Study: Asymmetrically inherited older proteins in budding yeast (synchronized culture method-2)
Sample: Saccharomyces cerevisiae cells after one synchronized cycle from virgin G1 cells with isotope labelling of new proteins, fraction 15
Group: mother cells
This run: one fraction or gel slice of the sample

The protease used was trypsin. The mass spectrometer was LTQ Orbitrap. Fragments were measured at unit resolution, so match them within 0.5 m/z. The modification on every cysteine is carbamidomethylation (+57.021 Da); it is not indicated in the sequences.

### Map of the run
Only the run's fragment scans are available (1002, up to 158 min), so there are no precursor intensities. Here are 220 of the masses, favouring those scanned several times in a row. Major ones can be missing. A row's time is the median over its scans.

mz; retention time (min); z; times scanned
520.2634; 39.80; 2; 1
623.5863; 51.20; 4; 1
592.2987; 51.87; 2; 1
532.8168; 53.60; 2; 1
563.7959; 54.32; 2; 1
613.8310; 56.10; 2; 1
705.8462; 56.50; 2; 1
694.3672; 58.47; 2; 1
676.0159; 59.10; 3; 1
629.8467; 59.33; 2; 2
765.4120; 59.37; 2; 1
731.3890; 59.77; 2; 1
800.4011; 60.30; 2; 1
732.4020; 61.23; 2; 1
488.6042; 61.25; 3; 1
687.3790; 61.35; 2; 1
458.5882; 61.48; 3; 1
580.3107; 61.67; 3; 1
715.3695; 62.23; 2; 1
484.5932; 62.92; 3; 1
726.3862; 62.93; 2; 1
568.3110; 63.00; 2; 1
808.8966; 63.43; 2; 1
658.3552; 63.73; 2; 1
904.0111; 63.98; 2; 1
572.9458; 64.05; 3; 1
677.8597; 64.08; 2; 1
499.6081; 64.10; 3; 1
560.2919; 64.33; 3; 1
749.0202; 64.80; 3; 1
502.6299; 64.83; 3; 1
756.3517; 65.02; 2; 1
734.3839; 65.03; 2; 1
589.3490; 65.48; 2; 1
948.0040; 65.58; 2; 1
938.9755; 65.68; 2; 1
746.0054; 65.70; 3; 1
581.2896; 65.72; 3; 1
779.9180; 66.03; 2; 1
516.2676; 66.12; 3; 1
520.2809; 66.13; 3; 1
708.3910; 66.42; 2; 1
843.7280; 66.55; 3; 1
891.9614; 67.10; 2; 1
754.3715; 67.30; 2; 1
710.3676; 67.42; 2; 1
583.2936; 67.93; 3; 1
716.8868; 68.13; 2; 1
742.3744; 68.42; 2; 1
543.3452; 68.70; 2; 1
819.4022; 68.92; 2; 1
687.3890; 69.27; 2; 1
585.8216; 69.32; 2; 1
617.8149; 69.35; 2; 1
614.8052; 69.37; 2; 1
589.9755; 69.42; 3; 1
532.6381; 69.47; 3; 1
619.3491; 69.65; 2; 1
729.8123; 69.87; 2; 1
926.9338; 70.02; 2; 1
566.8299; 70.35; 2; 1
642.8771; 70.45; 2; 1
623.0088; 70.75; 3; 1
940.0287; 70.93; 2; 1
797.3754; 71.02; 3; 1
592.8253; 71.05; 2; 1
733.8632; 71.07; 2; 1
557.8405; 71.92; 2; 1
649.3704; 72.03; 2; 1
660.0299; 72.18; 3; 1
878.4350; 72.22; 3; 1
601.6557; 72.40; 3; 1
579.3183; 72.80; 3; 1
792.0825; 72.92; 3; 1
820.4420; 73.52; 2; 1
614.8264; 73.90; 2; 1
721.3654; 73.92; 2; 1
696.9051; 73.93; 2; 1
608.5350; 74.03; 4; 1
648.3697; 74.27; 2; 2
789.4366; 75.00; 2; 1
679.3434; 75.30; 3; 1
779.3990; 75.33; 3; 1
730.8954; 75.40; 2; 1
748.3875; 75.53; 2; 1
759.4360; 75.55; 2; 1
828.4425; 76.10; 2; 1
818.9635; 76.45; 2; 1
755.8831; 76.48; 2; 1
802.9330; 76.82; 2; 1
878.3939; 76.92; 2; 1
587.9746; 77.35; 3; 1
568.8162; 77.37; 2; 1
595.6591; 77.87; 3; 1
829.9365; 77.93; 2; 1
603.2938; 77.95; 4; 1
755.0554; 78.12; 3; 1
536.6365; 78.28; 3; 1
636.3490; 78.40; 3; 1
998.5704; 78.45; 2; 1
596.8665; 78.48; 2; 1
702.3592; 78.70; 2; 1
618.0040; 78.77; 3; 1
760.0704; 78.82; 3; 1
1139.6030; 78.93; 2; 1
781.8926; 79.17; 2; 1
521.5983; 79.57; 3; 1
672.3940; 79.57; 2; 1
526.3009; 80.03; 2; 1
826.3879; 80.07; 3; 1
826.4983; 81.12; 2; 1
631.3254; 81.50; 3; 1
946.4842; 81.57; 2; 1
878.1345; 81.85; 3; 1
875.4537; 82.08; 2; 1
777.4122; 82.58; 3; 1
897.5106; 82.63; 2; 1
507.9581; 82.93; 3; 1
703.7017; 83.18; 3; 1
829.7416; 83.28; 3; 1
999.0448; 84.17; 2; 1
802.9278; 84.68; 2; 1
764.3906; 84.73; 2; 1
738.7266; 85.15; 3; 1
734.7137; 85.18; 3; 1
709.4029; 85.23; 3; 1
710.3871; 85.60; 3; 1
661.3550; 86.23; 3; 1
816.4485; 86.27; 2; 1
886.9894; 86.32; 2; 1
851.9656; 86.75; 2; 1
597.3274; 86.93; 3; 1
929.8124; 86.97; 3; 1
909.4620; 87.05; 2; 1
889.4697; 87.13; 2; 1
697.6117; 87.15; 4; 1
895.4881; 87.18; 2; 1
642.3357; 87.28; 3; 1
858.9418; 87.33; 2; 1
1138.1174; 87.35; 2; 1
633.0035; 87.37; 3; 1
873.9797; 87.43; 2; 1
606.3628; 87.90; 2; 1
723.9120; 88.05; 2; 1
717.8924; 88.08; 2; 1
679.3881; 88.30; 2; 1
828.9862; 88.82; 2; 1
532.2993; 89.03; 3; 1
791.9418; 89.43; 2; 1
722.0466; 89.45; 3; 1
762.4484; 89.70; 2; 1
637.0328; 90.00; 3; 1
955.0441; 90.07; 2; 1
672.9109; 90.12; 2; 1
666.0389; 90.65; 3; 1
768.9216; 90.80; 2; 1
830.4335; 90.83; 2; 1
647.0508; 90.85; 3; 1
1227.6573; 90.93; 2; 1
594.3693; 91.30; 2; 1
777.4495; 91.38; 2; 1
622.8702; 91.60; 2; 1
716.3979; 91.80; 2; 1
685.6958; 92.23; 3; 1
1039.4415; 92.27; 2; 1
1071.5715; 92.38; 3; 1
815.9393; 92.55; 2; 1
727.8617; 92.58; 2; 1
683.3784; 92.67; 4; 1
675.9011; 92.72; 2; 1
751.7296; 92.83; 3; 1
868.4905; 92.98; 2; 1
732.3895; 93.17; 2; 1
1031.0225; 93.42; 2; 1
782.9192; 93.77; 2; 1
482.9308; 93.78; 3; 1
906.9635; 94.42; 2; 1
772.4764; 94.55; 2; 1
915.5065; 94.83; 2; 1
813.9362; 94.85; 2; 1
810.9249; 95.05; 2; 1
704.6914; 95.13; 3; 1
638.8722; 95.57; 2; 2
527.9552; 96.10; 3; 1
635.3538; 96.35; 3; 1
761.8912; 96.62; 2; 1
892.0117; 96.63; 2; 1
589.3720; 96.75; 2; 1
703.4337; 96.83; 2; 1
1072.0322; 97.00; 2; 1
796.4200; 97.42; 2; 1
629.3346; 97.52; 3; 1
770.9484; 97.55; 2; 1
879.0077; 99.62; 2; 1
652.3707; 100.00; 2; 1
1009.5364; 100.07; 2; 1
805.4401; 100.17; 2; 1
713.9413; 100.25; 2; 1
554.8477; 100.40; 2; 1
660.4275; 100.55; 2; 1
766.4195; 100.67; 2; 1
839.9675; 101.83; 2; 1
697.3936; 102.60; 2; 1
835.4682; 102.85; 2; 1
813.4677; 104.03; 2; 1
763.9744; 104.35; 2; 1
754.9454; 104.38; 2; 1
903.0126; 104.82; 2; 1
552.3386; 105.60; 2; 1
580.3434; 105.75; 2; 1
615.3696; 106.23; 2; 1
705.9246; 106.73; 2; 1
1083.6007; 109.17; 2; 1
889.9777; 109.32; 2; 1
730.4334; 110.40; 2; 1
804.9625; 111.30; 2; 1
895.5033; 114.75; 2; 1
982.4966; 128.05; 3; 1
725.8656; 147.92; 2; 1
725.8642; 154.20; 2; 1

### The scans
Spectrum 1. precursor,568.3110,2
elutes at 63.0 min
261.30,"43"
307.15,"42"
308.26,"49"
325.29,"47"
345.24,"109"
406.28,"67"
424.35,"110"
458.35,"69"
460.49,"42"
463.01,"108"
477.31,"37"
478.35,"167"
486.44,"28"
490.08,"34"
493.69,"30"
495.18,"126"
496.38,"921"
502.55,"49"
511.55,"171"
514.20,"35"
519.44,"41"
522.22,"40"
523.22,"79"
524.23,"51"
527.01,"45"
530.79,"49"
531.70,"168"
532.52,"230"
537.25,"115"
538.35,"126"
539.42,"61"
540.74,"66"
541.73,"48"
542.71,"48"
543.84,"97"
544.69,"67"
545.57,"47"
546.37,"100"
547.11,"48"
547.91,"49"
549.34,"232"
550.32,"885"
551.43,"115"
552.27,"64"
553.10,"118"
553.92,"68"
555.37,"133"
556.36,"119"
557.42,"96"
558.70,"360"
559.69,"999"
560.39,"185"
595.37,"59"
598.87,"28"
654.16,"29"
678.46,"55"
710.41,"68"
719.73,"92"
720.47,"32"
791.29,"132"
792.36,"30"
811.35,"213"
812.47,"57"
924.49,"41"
Peptide: NPITDHLPTK
Match confidence: 99%
Ions assigned: p-H2O++ (559.69), y7 (811.35), y9++ (511.55), b7 (791.29), b9++ (495.18), y3 (345.24), y8++ (463.01), b5-H2O (523.22), y4 (458.35), y6 (710.41), y5 (595.37), y7 isotope (812.47), b6 (678.46), b3 (325.29), b3-H2O (307.15), y8 (924.49), b7 isotope (792.36)

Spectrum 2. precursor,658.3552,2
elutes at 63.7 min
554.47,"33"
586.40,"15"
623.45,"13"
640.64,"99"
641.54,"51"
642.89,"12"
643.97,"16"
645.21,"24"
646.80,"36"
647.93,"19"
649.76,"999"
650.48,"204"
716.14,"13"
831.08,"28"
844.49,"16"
Peptide: QTEIAQHIFTK
Match confidence: 60%
Ions assigned: p-H2O++ (649.76), y5 (645.21)

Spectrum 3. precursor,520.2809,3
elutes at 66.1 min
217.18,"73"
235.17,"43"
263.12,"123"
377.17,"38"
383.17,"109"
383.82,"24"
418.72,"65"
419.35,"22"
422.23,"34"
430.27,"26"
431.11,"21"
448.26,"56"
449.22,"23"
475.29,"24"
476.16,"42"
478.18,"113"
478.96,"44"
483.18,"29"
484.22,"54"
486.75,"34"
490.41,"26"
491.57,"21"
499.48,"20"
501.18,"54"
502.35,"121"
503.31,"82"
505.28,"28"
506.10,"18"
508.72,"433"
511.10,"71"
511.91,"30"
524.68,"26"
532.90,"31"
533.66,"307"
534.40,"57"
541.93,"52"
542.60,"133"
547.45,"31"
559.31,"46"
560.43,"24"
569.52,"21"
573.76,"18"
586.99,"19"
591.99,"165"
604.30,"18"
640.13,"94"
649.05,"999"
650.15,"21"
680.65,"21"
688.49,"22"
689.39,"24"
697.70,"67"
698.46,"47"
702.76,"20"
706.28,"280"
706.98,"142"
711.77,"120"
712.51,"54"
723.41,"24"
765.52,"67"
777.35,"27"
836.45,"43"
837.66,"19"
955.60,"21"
Peptide: FDNVQLASLHSISK
Match confidence: 99%
Ions assigned: y12++ (649.05), y10-H2O++ or y10-NH3++ (533.66), y13++ (706.28), y11++ (591.99), y10++ (542.60), b2 (263.12), y9++ (478.18), y12-H2O++ (640.13), a2 (235.17), b4 (476.16), b3 (377.17), y9 (955.60), b5 (604.30)

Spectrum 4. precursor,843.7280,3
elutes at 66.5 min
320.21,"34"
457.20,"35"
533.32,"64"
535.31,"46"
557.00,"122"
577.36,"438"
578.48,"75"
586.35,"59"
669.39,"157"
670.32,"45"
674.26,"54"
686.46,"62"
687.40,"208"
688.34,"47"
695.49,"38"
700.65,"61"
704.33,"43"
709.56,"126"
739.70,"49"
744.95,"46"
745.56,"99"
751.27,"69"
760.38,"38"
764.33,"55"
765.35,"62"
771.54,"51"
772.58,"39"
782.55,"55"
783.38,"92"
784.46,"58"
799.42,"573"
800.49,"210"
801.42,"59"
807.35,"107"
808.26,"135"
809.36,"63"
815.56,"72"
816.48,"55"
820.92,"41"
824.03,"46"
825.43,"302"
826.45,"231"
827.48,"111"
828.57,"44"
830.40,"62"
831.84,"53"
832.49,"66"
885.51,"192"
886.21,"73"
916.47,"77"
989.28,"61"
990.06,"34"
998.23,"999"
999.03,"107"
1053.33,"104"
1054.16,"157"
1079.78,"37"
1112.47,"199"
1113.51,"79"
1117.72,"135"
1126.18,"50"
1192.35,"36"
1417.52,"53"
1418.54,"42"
Peptide: FMQQPQPEHMYPVNQSNTPQK
Match confidence: 99%
Ions assigned: y17++ (998.23), y10 (1112.47), y15++ (885.51), b11++ (709.56), y10++ (557.00), b13++ (807.35), y18-H2O++ or y18-NH3++ (1053.33), y10 isotope (1113.51), y8 (916.47), y6 (674.26), b11 (1417.52), y19++ (1126.18), b4 (535.31), b11 isotope (1418.54), b6 (760.38)

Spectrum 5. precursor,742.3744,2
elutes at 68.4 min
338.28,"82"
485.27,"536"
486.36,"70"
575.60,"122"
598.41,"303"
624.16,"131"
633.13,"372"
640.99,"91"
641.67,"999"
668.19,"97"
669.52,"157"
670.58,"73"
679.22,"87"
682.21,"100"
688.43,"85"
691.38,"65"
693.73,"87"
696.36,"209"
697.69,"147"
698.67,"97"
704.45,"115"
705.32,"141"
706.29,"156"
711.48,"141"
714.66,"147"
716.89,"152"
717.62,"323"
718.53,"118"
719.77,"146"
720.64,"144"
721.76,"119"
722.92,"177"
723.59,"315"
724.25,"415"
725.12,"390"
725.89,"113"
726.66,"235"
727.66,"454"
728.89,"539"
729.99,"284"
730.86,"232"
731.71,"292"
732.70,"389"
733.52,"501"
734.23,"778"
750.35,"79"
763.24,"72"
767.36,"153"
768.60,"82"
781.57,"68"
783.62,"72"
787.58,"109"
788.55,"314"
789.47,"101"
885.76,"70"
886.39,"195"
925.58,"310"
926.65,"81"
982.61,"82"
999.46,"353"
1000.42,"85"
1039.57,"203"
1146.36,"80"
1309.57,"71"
Peptide: SDNQNHALIFYR[Label:13C(6)]
Match confidence: 99%
Ions assigned: y10++ (641.67), p-H2O++ (733.52), y5 (717.62), y6 (788.55), y7 (925.58), b6 (696.36), y8 (1039.57), b7 (767.36), y5 isotope (718.53), y6 isotope (789.47), b6-NH3 (679.22), y7 isotope (926.65), b7-NH3 (750.35)

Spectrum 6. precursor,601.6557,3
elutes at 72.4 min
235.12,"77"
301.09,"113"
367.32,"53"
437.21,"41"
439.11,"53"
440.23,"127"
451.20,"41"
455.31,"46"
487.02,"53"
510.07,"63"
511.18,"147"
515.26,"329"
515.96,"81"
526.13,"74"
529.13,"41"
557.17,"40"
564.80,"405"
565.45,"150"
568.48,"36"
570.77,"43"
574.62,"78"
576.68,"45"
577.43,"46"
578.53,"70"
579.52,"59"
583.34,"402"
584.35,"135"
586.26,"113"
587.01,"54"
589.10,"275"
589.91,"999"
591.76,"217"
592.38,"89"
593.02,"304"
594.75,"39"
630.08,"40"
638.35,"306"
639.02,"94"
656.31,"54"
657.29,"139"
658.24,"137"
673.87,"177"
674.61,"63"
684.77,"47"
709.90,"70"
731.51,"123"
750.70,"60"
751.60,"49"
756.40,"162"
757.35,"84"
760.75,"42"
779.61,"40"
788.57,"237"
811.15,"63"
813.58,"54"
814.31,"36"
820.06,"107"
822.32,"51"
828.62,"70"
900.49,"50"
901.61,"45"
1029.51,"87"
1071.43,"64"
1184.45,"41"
Peptide: QVNDAFVGGSNIPHTLK[Label:13C(6)]
Match confidence: 99%
Ions assigned: y11++ (564.80), y5-H2O (583.34), y10++ (515.26), y12++ (638.35), b12-H2O++ (593.02), y15++ (788.57), y13++ (673.87), b7-H2O (756.40), b5-NH3 (511.18), b6-H2O (657.29), y5-H2O isotope (584.35), b4-NH3 (440.23), y14++ (731.51), y5++ (301.09), y10 (1029.51), b7-H2O isotope (757.35), y7 (828.62), b4-H2O (439.11), y3 (367.32), y9++ (487.02)

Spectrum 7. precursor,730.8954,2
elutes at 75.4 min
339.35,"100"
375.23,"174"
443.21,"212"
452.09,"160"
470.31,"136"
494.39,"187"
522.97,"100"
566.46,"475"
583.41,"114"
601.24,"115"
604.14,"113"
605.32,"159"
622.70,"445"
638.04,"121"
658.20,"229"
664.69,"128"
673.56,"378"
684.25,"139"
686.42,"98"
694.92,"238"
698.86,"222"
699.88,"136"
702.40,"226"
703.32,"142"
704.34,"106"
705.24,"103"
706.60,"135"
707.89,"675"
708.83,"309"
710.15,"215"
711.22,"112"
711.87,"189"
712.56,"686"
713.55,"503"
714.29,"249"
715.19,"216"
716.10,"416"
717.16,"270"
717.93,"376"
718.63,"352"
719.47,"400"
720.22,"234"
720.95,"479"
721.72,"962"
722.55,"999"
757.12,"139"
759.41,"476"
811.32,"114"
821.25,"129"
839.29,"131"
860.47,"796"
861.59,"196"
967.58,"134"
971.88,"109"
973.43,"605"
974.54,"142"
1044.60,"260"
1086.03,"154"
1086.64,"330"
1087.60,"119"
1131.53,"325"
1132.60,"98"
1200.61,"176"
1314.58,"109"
Peptide: DTISAITHQLNNK[Label:13C(6)]
Match confidence: 99%
Ions assigned: p-H2O++ (721.72), y7 (860.47), y8 (973.43), y6 (759.41), y10++ (566.46), y11++ or y5 (622.70), y12++ (673.56), y10 (1131.53), y9 (1044.60), b7 (702.40), y7 isotope (861.59), y4 (494.39), y5-NH3 (605.32), y8 isotope (974.54), b7-H2O (684.25), b5-H2O (470.31), b9 (967.58), b8 (839.29), b6 (601.24), b6-H2O (583.41), y9++ (522.97), y10 isotope (1132.60)

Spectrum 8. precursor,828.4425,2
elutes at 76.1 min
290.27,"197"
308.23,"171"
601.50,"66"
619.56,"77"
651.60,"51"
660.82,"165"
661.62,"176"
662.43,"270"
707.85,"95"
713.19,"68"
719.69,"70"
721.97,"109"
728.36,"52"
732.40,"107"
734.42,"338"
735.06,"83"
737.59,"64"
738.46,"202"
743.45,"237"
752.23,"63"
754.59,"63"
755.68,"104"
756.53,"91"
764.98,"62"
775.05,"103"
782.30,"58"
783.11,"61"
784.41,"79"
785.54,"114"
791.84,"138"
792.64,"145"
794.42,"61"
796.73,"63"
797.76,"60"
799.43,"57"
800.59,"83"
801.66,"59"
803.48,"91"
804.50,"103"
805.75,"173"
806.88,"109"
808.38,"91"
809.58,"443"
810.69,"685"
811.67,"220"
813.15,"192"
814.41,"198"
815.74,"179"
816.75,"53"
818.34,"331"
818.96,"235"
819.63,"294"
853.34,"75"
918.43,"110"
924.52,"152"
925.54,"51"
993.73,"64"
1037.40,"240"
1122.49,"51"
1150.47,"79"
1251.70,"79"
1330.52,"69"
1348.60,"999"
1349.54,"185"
Peptide: GIHPTIIADSFQSAAK
Match confidence: 99%
Ions assigned: y13 (1348.60), y14-H2O++ (734.42), p-H2O++ (819.63), y14++ (743.45), y7 (738.46), b3-H2O (290.27), y13 isotope (1349.54), b3 (308.23), y9 (924.52), b8-H2O (785.54), b9 (918.43), b7 (732.40), b15++ (755.68), b8 (803.48), y12 (1251.70), b6 (619.56), y8 (853.34), b6-H2O (601.50), y9 isotope (925.54)

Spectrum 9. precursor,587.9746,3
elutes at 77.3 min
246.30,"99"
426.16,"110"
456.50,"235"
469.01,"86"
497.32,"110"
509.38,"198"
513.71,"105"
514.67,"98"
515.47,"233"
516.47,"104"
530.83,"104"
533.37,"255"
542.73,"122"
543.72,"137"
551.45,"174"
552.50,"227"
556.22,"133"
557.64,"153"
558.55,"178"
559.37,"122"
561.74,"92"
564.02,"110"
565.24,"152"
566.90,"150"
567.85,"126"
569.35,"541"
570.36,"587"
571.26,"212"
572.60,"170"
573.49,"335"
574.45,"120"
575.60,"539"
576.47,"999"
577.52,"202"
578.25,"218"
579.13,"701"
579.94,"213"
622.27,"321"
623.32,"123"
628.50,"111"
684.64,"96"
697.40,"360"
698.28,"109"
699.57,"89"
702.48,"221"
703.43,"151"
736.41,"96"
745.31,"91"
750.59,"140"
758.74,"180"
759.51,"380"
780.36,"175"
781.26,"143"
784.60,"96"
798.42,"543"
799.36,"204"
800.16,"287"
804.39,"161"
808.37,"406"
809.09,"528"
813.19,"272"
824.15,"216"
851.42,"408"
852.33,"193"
Peptide: HGQWLNDLTNSHLVK
Match confidence: 99%
Ions assigned: y7 (798.42), b7 (851.42), b14++ (808.37), y6 (697.40), b5 (622.27), y14++ (813.19), b9++ (533.37), y8++ (456.50), b12++ (702.48), y7 isotope (799.36), b7 isotope (852.33), b5 isotope (623.32), b7++ (426.16), y6 isotope (698.28), y9++ (513.71), y2 (246.30), y13++ (784.60), b6 (736.41)

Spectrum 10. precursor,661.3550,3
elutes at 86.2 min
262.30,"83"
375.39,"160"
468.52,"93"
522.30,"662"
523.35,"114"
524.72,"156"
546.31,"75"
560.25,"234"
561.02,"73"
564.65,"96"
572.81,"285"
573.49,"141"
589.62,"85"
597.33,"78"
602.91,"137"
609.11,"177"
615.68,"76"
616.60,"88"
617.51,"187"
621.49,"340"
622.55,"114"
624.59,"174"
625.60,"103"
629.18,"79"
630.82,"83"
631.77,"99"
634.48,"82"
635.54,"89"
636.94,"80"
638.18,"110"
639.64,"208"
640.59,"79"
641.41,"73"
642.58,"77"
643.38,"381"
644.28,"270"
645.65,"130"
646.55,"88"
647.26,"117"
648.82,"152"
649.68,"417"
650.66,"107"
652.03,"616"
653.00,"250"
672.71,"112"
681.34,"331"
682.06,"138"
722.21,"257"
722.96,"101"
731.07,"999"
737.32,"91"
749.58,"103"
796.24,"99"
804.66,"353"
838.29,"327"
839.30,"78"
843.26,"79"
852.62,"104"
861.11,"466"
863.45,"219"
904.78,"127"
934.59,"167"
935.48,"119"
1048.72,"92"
Peptide: SNIGHTDIPIANQVFISR
Match confidence: 99%
Ions assigned: b14++ (731.07), y4 (522.30), b16++ (861.11), b15++ (804.66), y5 (621.49), b13++ (681.34), b8 (838.29), y10++ (572.81), b11++ (560.25), y7 (863.45), b12++ (617.51), y8 (934.59), y3 or y6++ (375.39), b10++ or y9++ (524.72), b17++ (904.78), y5 isotope (622.55), y4 isotope (523.35), y6 (749.58), b9++ (468.52), b10 (1048.72), y13++ (737.32), y2 (262.30), b8 isotope (839.30)

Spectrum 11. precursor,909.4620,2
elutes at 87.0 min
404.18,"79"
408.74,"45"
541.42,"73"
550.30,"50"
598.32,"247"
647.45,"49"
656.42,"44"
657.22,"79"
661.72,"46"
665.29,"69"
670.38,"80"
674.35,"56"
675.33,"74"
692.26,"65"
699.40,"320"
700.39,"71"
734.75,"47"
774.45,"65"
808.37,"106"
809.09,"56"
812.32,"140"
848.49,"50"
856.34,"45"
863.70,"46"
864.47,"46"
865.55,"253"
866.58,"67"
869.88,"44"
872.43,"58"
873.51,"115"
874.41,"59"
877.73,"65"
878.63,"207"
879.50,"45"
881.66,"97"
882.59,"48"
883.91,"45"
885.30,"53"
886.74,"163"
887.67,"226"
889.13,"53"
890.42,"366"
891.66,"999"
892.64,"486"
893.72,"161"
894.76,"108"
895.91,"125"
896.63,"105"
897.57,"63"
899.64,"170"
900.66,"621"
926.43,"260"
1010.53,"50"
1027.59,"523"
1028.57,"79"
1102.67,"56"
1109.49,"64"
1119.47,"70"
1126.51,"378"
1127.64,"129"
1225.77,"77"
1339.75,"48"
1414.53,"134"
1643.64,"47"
Peptide: TTFENVVTNLTGHTQR
Match confidence: 99%
Ions assigned: p-H2O++ (900.66), y9 (1027.59), y10 (1126.51), y6 (699.40), y8 (926.43), y5 (598.32), y7 (812.32), b13 (1414.53), y10 isotope (1127.64), y14++ (808.37), y12++ (670.38), y3 (404.18), y9 isotope (1028.57), y11 (1225.77), b6-NH3 (675.33), y4 (541.42), y6 isotope (700.39), b10 (1119.47), b6 (692.26), b7-NH3 (774.45), y10-NH3 (1109.49), b10-NH3 (1102.67), b6-H2O (674.35), y9-NH3 (1010.53), y12 (1339.75), b15 (1643.64), a8 (864.47)

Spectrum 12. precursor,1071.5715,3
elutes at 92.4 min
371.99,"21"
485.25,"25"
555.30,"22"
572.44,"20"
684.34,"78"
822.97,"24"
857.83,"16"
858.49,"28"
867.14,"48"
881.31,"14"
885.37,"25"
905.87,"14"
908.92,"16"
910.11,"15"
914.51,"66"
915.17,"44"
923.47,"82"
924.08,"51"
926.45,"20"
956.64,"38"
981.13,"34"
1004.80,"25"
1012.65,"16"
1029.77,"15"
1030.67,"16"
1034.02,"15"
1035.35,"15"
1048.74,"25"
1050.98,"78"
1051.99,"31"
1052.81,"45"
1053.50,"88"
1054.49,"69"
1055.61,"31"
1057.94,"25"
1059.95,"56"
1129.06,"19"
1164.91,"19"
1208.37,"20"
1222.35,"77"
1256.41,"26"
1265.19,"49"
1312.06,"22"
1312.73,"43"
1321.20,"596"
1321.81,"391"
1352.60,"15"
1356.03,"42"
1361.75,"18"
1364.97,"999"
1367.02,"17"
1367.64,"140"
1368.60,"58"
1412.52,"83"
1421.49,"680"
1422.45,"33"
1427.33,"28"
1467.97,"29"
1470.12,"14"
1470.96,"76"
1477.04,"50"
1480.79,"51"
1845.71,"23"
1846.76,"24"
Peptide: SNAVLSPTPQVTEHGTIIPSNLASNPLNVNK
Match confidence: 98%
Ions assigned: y26++ (1364.97), y27++ (1421.49), y25++ (1321.20), y13 (1367.64), y27-H2O++ (1412.52), b18++ (923.47), y20-H2O++ (1050.98), y23++ (1222.35), y28++ (1470.96), b18-H2O++ (914.51), y13 isotope (1368.60), y20++ (1059.95), y14 (1480.79), b29++ (1477.04), b25++ (1265.19), y9 (956.64), b28++ (1427.33), b5 (485.25), y8 (885.37), b18 isotope (1846.76), b18 (1845.71), b6-NH3 (555.30), b4 (371.99), b24++ (1208.37)

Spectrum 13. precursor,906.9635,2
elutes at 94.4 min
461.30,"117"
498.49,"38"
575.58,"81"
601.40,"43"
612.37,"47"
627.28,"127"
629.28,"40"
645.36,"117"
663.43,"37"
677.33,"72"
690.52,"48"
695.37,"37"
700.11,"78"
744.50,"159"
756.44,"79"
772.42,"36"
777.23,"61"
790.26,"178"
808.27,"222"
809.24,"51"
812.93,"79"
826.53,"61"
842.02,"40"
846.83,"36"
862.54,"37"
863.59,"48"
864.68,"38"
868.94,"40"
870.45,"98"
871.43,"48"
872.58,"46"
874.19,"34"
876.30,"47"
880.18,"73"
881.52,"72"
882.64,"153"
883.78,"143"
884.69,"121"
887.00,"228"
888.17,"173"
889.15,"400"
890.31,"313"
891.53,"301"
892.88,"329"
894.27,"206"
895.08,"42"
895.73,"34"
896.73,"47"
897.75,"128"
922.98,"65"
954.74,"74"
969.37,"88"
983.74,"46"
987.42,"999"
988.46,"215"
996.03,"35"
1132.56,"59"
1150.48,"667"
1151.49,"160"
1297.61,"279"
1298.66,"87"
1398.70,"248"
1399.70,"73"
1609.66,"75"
Peptide: STLLTFYPLSDAYHGK
Match confidence: 99%
Ions assigned: y9 (987.42), y10 (1150.48), y11 (1297.61), y12 (1398.70), b7-H2O (808.27), y9 isotope (988.46), y10 isotope (1151.49), p-H2O++ (897.75), b6-H2O (645.36), y9-H2O (969.37), y11 isotope (1298.66), y10++ (575.58), y13++ (756.44), y14++ (812.93), b14 (1609.66), y12 isotope (1399.70), y7 (777.23), y10-H2O (1132.56), b7-H2O isotope (809.24), y15++ (863.59), b6 (663.43)

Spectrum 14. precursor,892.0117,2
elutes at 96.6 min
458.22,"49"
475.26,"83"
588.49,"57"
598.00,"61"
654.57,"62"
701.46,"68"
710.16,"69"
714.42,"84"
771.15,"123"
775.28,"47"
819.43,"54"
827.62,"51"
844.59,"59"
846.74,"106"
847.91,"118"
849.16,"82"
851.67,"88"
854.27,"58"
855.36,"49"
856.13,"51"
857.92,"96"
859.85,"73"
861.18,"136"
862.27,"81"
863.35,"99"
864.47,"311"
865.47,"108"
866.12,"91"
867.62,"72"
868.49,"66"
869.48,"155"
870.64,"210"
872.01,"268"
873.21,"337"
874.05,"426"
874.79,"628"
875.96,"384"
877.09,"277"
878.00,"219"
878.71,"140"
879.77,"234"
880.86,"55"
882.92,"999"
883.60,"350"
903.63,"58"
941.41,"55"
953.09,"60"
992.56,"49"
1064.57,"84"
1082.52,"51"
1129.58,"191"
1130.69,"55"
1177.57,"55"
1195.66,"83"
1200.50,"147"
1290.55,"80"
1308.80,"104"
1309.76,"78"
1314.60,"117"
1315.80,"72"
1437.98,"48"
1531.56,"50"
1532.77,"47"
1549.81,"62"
Peptide: ELLLNAHQYLIQLSK
Match confidence: 99%
Ions assigned: p-H2O++ (882.92), y7 (864.47), y9 (1129.58), y10 (1200.50), y13++ (771.15), y11 (1314.60), y7 isotope (865.47), b11 (1308.80), y12++ (714.42), b9-H2O (1064.57), b10 (1195.66), y4 (475.26), b11-H2O (1290.55), b11 isotope (1309.76), y11 isotope (1315.80), y6 (701.46), b13 (1549.81), y5 (588.49), y9 isotope (1130.69), b10-H2O (1177.57), y14++ (827.62), b9 (1082.52), y8 (992.56), y4-NH3 (458.22)

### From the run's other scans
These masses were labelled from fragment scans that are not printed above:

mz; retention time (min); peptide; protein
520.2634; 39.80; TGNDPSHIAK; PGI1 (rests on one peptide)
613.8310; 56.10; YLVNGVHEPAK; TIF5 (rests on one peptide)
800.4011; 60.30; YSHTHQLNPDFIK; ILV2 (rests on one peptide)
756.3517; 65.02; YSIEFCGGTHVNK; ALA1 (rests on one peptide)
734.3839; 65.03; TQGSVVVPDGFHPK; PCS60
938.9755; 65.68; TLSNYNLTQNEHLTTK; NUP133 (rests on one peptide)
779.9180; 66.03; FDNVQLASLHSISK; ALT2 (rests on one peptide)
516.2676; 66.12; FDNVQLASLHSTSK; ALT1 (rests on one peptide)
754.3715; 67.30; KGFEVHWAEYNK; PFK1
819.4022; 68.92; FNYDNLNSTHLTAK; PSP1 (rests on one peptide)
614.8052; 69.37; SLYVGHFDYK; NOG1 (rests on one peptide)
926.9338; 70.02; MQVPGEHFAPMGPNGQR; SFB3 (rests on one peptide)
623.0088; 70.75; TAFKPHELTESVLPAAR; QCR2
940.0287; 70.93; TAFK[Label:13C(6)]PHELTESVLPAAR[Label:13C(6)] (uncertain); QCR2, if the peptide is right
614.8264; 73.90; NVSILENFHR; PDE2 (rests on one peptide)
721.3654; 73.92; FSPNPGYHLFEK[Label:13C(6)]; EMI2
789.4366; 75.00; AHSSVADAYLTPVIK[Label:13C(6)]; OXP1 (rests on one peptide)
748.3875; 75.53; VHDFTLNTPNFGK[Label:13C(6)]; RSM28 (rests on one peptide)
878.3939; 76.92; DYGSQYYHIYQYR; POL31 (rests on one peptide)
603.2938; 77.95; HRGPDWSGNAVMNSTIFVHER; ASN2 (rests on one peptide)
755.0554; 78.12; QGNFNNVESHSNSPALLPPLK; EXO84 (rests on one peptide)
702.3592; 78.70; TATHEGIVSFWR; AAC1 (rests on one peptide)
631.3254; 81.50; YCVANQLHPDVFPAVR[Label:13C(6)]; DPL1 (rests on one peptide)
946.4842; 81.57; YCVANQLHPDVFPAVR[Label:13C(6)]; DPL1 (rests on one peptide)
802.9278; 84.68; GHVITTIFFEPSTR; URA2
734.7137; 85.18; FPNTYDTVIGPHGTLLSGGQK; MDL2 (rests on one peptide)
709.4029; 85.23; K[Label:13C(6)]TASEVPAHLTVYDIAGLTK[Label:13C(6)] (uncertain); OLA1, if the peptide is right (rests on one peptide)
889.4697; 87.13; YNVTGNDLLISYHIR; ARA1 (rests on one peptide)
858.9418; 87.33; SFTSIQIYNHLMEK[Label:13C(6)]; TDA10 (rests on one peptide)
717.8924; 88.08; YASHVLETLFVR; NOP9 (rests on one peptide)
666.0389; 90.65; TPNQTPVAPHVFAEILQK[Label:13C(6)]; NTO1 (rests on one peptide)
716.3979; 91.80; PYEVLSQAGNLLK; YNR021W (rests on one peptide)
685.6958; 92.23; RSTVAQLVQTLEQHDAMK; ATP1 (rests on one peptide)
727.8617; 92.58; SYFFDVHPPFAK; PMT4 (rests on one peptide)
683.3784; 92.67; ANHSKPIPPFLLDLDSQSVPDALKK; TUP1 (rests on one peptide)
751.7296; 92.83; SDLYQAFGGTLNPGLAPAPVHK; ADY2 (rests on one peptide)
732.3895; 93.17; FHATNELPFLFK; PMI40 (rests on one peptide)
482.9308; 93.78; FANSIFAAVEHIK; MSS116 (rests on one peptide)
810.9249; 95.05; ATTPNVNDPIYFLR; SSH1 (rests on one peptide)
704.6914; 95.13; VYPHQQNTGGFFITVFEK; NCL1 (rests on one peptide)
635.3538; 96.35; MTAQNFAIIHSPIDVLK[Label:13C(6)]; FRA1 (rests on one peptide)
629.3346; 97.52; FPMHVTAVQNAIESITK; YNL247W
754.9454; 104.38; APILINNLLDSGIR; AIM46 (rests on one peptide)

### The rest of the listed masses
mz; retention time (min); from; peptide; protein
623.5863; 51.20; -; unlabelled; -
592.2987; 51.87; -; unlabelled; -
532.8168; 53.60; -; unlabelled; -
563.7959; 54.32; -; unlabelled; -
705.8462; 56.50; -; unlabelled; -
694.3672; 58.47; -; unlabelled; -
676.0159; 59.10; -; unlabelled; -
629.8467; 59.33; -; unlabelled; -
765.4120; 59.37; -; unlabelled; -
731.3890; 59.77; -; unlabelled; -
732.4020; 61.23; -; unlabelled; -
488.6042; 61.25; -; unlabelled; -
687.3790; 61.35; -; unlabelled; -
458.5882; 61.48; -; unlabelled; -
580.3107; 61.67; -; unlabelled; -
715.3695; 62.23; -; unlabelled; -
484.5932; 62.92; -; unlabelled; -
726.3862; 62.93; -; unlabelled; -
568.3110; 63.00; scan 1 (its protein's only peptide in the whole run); NPITDHLPTK; EMG1 (rests on one peptide)
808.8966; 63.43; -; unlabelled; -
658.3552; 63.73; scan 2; QTEIAQHIFTK (uncertain); MES1, if the peptide is right
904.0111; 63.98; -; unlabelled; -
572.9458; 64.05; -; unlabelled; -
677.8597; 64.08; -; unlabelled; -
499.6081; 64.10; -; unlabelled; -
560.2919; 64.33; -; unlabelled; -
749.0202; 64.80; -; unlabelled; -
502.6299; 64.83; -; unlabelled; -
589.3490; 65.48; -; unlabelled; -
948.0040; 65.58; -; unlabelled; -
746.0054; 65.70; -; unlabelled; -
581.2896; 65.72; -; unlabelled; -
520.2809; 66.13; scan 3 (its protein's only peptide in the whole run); FDNVQLASLHSISK; ALT2 (rests on one peptide)
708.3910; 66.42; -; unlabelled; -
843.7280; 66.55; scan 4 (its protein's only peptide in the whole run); FMQQPQPEHMYPVNQSNTPQK; WHI3 (rests on one peptide)
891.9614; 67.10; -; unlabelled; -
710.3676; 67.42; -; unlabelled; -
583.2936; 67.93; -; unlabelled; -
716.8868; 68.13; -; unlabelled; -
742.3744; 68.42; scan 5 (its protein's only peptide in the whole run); SDNQNHALIFYR[Label:13C(6)]; FKS1 (or a close relative) (rests on one peptide)
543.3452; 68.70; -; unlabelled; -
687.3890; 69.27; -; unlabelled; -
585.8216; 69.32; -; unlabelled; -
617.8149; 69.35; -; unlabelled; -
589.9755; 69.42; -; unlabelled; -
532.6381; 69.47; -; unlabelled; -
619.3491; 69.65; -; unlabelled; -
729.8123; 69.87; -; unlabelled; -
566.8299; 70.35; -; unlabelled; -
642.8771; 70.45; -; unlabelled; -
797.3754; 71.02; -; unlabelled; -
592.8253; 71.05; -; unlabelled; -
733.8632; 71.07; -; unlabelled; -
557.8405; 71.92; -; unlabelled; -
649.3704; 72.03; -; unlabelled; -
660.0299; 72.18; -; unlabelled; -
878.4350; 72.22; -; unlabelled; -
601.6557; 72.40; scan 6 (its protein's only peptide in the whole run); QVNDAFVGGSNIPHTLK[Label:13C(6)]; PHO2 (rests on one peptide)
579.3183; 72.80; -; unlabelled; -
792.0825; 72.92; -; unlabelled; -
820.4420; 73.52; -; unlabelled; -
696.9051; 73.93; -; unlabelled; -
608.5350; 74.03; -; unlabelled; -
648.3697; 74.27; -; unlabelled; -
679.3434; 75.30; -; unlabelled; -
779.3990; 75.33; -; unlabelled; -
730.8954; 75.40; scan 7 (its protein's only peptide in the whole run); DTISAITHQLNNK[Label:13C(6)]; RPC25 (rests on one peptide)
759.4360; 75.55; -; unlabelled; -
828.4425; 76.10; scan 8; GIHPTIIADSFQSAAK; CCT4
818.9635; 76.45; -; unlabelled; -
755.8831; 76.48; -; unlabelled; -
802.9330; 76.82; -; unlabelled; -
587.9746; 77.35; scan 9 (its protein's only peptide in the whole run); HGQWLNDLTNSHLVK; VTC2 (rests on one peptide)
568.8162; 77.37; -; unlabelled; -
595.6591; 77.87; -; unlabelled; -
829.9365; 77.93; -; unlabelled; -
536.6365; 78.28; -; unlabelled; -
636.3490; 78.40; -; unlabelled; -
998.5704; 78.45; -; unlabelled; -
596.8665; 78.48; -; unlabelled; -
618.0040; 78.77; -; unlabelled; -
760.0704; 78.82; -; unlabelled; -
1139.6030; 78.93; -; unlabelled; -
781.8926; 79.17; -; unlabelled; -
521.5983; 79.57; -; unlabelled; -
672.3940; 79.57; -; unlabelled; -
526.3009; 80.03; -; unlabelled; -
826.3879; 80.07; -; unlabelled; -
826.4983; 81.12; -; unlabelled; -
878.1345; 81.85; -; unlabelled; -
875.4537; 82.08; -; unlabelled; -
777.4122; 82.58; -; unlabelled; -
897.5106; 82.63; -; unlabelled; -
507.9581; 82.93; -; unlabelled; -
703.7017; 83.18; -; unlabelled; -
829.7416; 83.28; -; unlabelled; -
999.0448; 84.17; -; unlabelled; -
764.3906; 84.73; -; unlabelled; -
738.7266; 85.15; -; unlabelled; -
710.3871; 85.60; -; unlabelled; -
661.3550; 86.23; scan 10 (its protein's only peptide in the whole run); SNIGHTDIPIANQVFISR; PEX6 (rests on one peptide)
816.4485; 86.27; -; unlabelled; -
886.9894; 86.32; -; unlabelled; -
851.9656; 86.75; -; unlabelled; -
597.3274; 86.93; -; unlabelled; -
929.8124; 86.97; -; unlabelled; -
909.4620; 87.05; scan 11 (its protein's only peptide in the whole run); TTFENVVTNLTGHTQR; LAA2 (rests on one peptide)
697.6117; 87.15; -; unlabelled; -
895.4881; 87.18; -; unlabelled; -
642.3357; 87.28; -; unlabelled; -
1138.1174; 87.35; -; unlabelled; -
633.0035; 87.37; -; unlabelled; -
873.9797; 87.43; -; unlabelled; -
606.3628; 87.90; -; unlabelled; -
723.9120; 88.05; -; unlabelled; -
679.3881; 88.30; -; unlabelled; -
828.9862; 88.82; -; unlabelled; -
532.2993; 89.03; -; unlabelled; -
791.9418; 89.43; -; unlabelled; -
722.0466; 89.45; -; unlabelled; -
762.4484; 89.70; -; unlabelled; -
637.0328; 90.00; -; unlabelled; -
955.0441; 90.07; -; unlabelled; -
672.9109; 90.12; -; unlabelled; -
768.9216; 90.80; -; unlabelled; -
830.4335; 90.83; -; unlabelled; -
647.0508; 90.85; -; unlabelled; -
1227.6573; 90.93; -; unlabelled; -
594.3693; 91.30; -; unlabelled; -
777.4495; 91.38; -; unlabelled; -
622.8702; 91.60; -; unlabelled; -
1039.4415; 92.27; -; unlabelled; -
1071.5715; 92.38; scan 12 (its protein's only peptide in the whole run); SNAVLSPTPQVTEHGTIIPSNLASNPLNVNK; MAM3 (rests on one peptide)
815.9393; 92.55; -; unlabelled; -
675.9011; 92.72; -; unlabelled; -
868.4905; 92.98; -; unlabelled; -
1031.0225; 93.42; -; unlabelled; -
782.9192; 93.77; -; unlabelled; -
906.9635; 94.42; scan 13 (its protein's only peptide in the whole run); STLLTFYPLSDAYHGK; NUP120 (rests on one peptide)
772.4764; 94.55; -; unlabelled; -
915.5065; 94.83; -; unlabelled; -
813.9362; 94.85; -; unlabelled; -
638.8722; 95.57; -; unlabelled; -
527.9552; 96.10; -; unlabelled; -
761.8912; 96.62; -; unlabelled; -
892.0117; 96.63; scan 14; ELLLNAHQYLIQLSK; CRM1
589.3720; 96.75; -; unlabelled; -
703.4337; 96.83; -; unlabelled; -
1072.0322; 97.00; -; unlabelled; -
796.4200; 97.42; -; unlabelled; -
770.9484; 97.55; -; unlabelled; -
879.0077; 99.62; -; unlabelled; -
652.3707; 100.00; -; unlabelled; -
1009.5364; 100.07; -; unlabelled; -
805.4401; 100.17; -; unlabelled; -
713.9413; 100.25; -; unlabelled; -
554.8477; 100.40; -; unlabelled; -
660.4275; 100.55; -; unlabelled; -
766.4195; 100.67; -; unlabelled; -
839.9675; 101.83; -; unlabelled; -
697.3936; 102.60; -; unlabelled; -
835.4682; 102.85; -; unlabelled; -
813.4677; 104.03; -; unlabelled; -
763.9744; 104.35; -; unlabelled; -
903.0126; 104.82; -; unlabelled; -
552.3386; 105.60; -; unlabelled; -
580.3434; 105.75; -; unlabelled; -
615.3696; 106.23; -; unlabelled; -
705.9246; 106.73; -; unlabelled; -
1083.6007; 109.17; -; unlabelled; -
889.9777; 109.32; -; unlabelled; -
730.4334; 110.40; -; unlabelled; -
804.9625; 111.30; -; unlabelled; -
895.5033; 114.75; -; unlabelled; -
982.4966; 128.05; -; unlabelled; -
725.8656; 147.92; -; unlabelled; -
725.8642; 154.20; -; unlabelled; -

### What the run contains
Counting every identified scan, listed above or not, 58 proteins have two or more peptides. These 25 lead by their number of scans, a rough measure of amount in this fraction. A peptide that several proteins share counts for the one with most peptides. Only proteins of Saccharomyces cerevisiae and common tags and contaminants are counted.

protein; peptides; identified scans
Elongation factor 1-alpha (TEF1, P02994); 6; 17
Large ribosomal subunit protein uL3 (RPL3, P14126); 2; 10
Methionine--tRNA ligase, cytoplasmic (MES1, P00958); 5; 8
Elongation factor 2 (EFT1, P32324); 5; 5
Fatty acid synthase subunit alpha (FAS2, P19097); 4; 4
Pyruvate kinase 1 (CDC19, P00549); 4; 4
Multifunctional protein URA2 (URA2, P07259); 4; 4
Fatty acid synthase subunit beta (FAS1, P07149); 4; 4
ATP-dependent 6-phosphofructokinase subunit alpha (PFK1, P16861); 3; 4
Phosphoglycerate kinase (PGK1, P00560); 3; 4
Coatomer subunit alpha (COP1, P53622); 2; 4
Chorismate synthase ARO2 (ARO2, P28777); 2; 4
Cysteine--tRNA ligase (YNL247W, P53852); 2; 4
Oxalate--CoA ligase (PCS60, P38137); 2; 4
Nucleolar protein 6 (NOP6, Q07623); 2; 4
Cytochrome b-c1 complex subunit 2, mitochondrial (QCR2, P07257); 2; 4
Endoplasmic reticulum transmembrane helix translocase (SPF1, P39986); 3; 3
ATP-dependent 6-phosphofructokinase subunit beta (PFK2, P16862); 3; 3
Alcohol dehydrogenase 1 (ADH1, P00330); 3; 3
Exportin-1 (CRM1, P30822); 3; 3
V-type proton ATPase catalytic subunit A (VMA1, P17255); 3; 3
Magnesium-activated aldehyde dehydrogenase, cytosolic (ALD6, P54115); 3; 3
Keratin, type II cytoskeletal 1 (KRT1, P04264, Homo sapiens), a common contaminant; 3; 3
tRNA (guanine-N(7)-)-methyltransferase non-catalytic subunit TRM82 (TRM82, Q03774); 2; 3
Large ribosomal subunit protein eL8B (RPL8B, P29453); 2; 3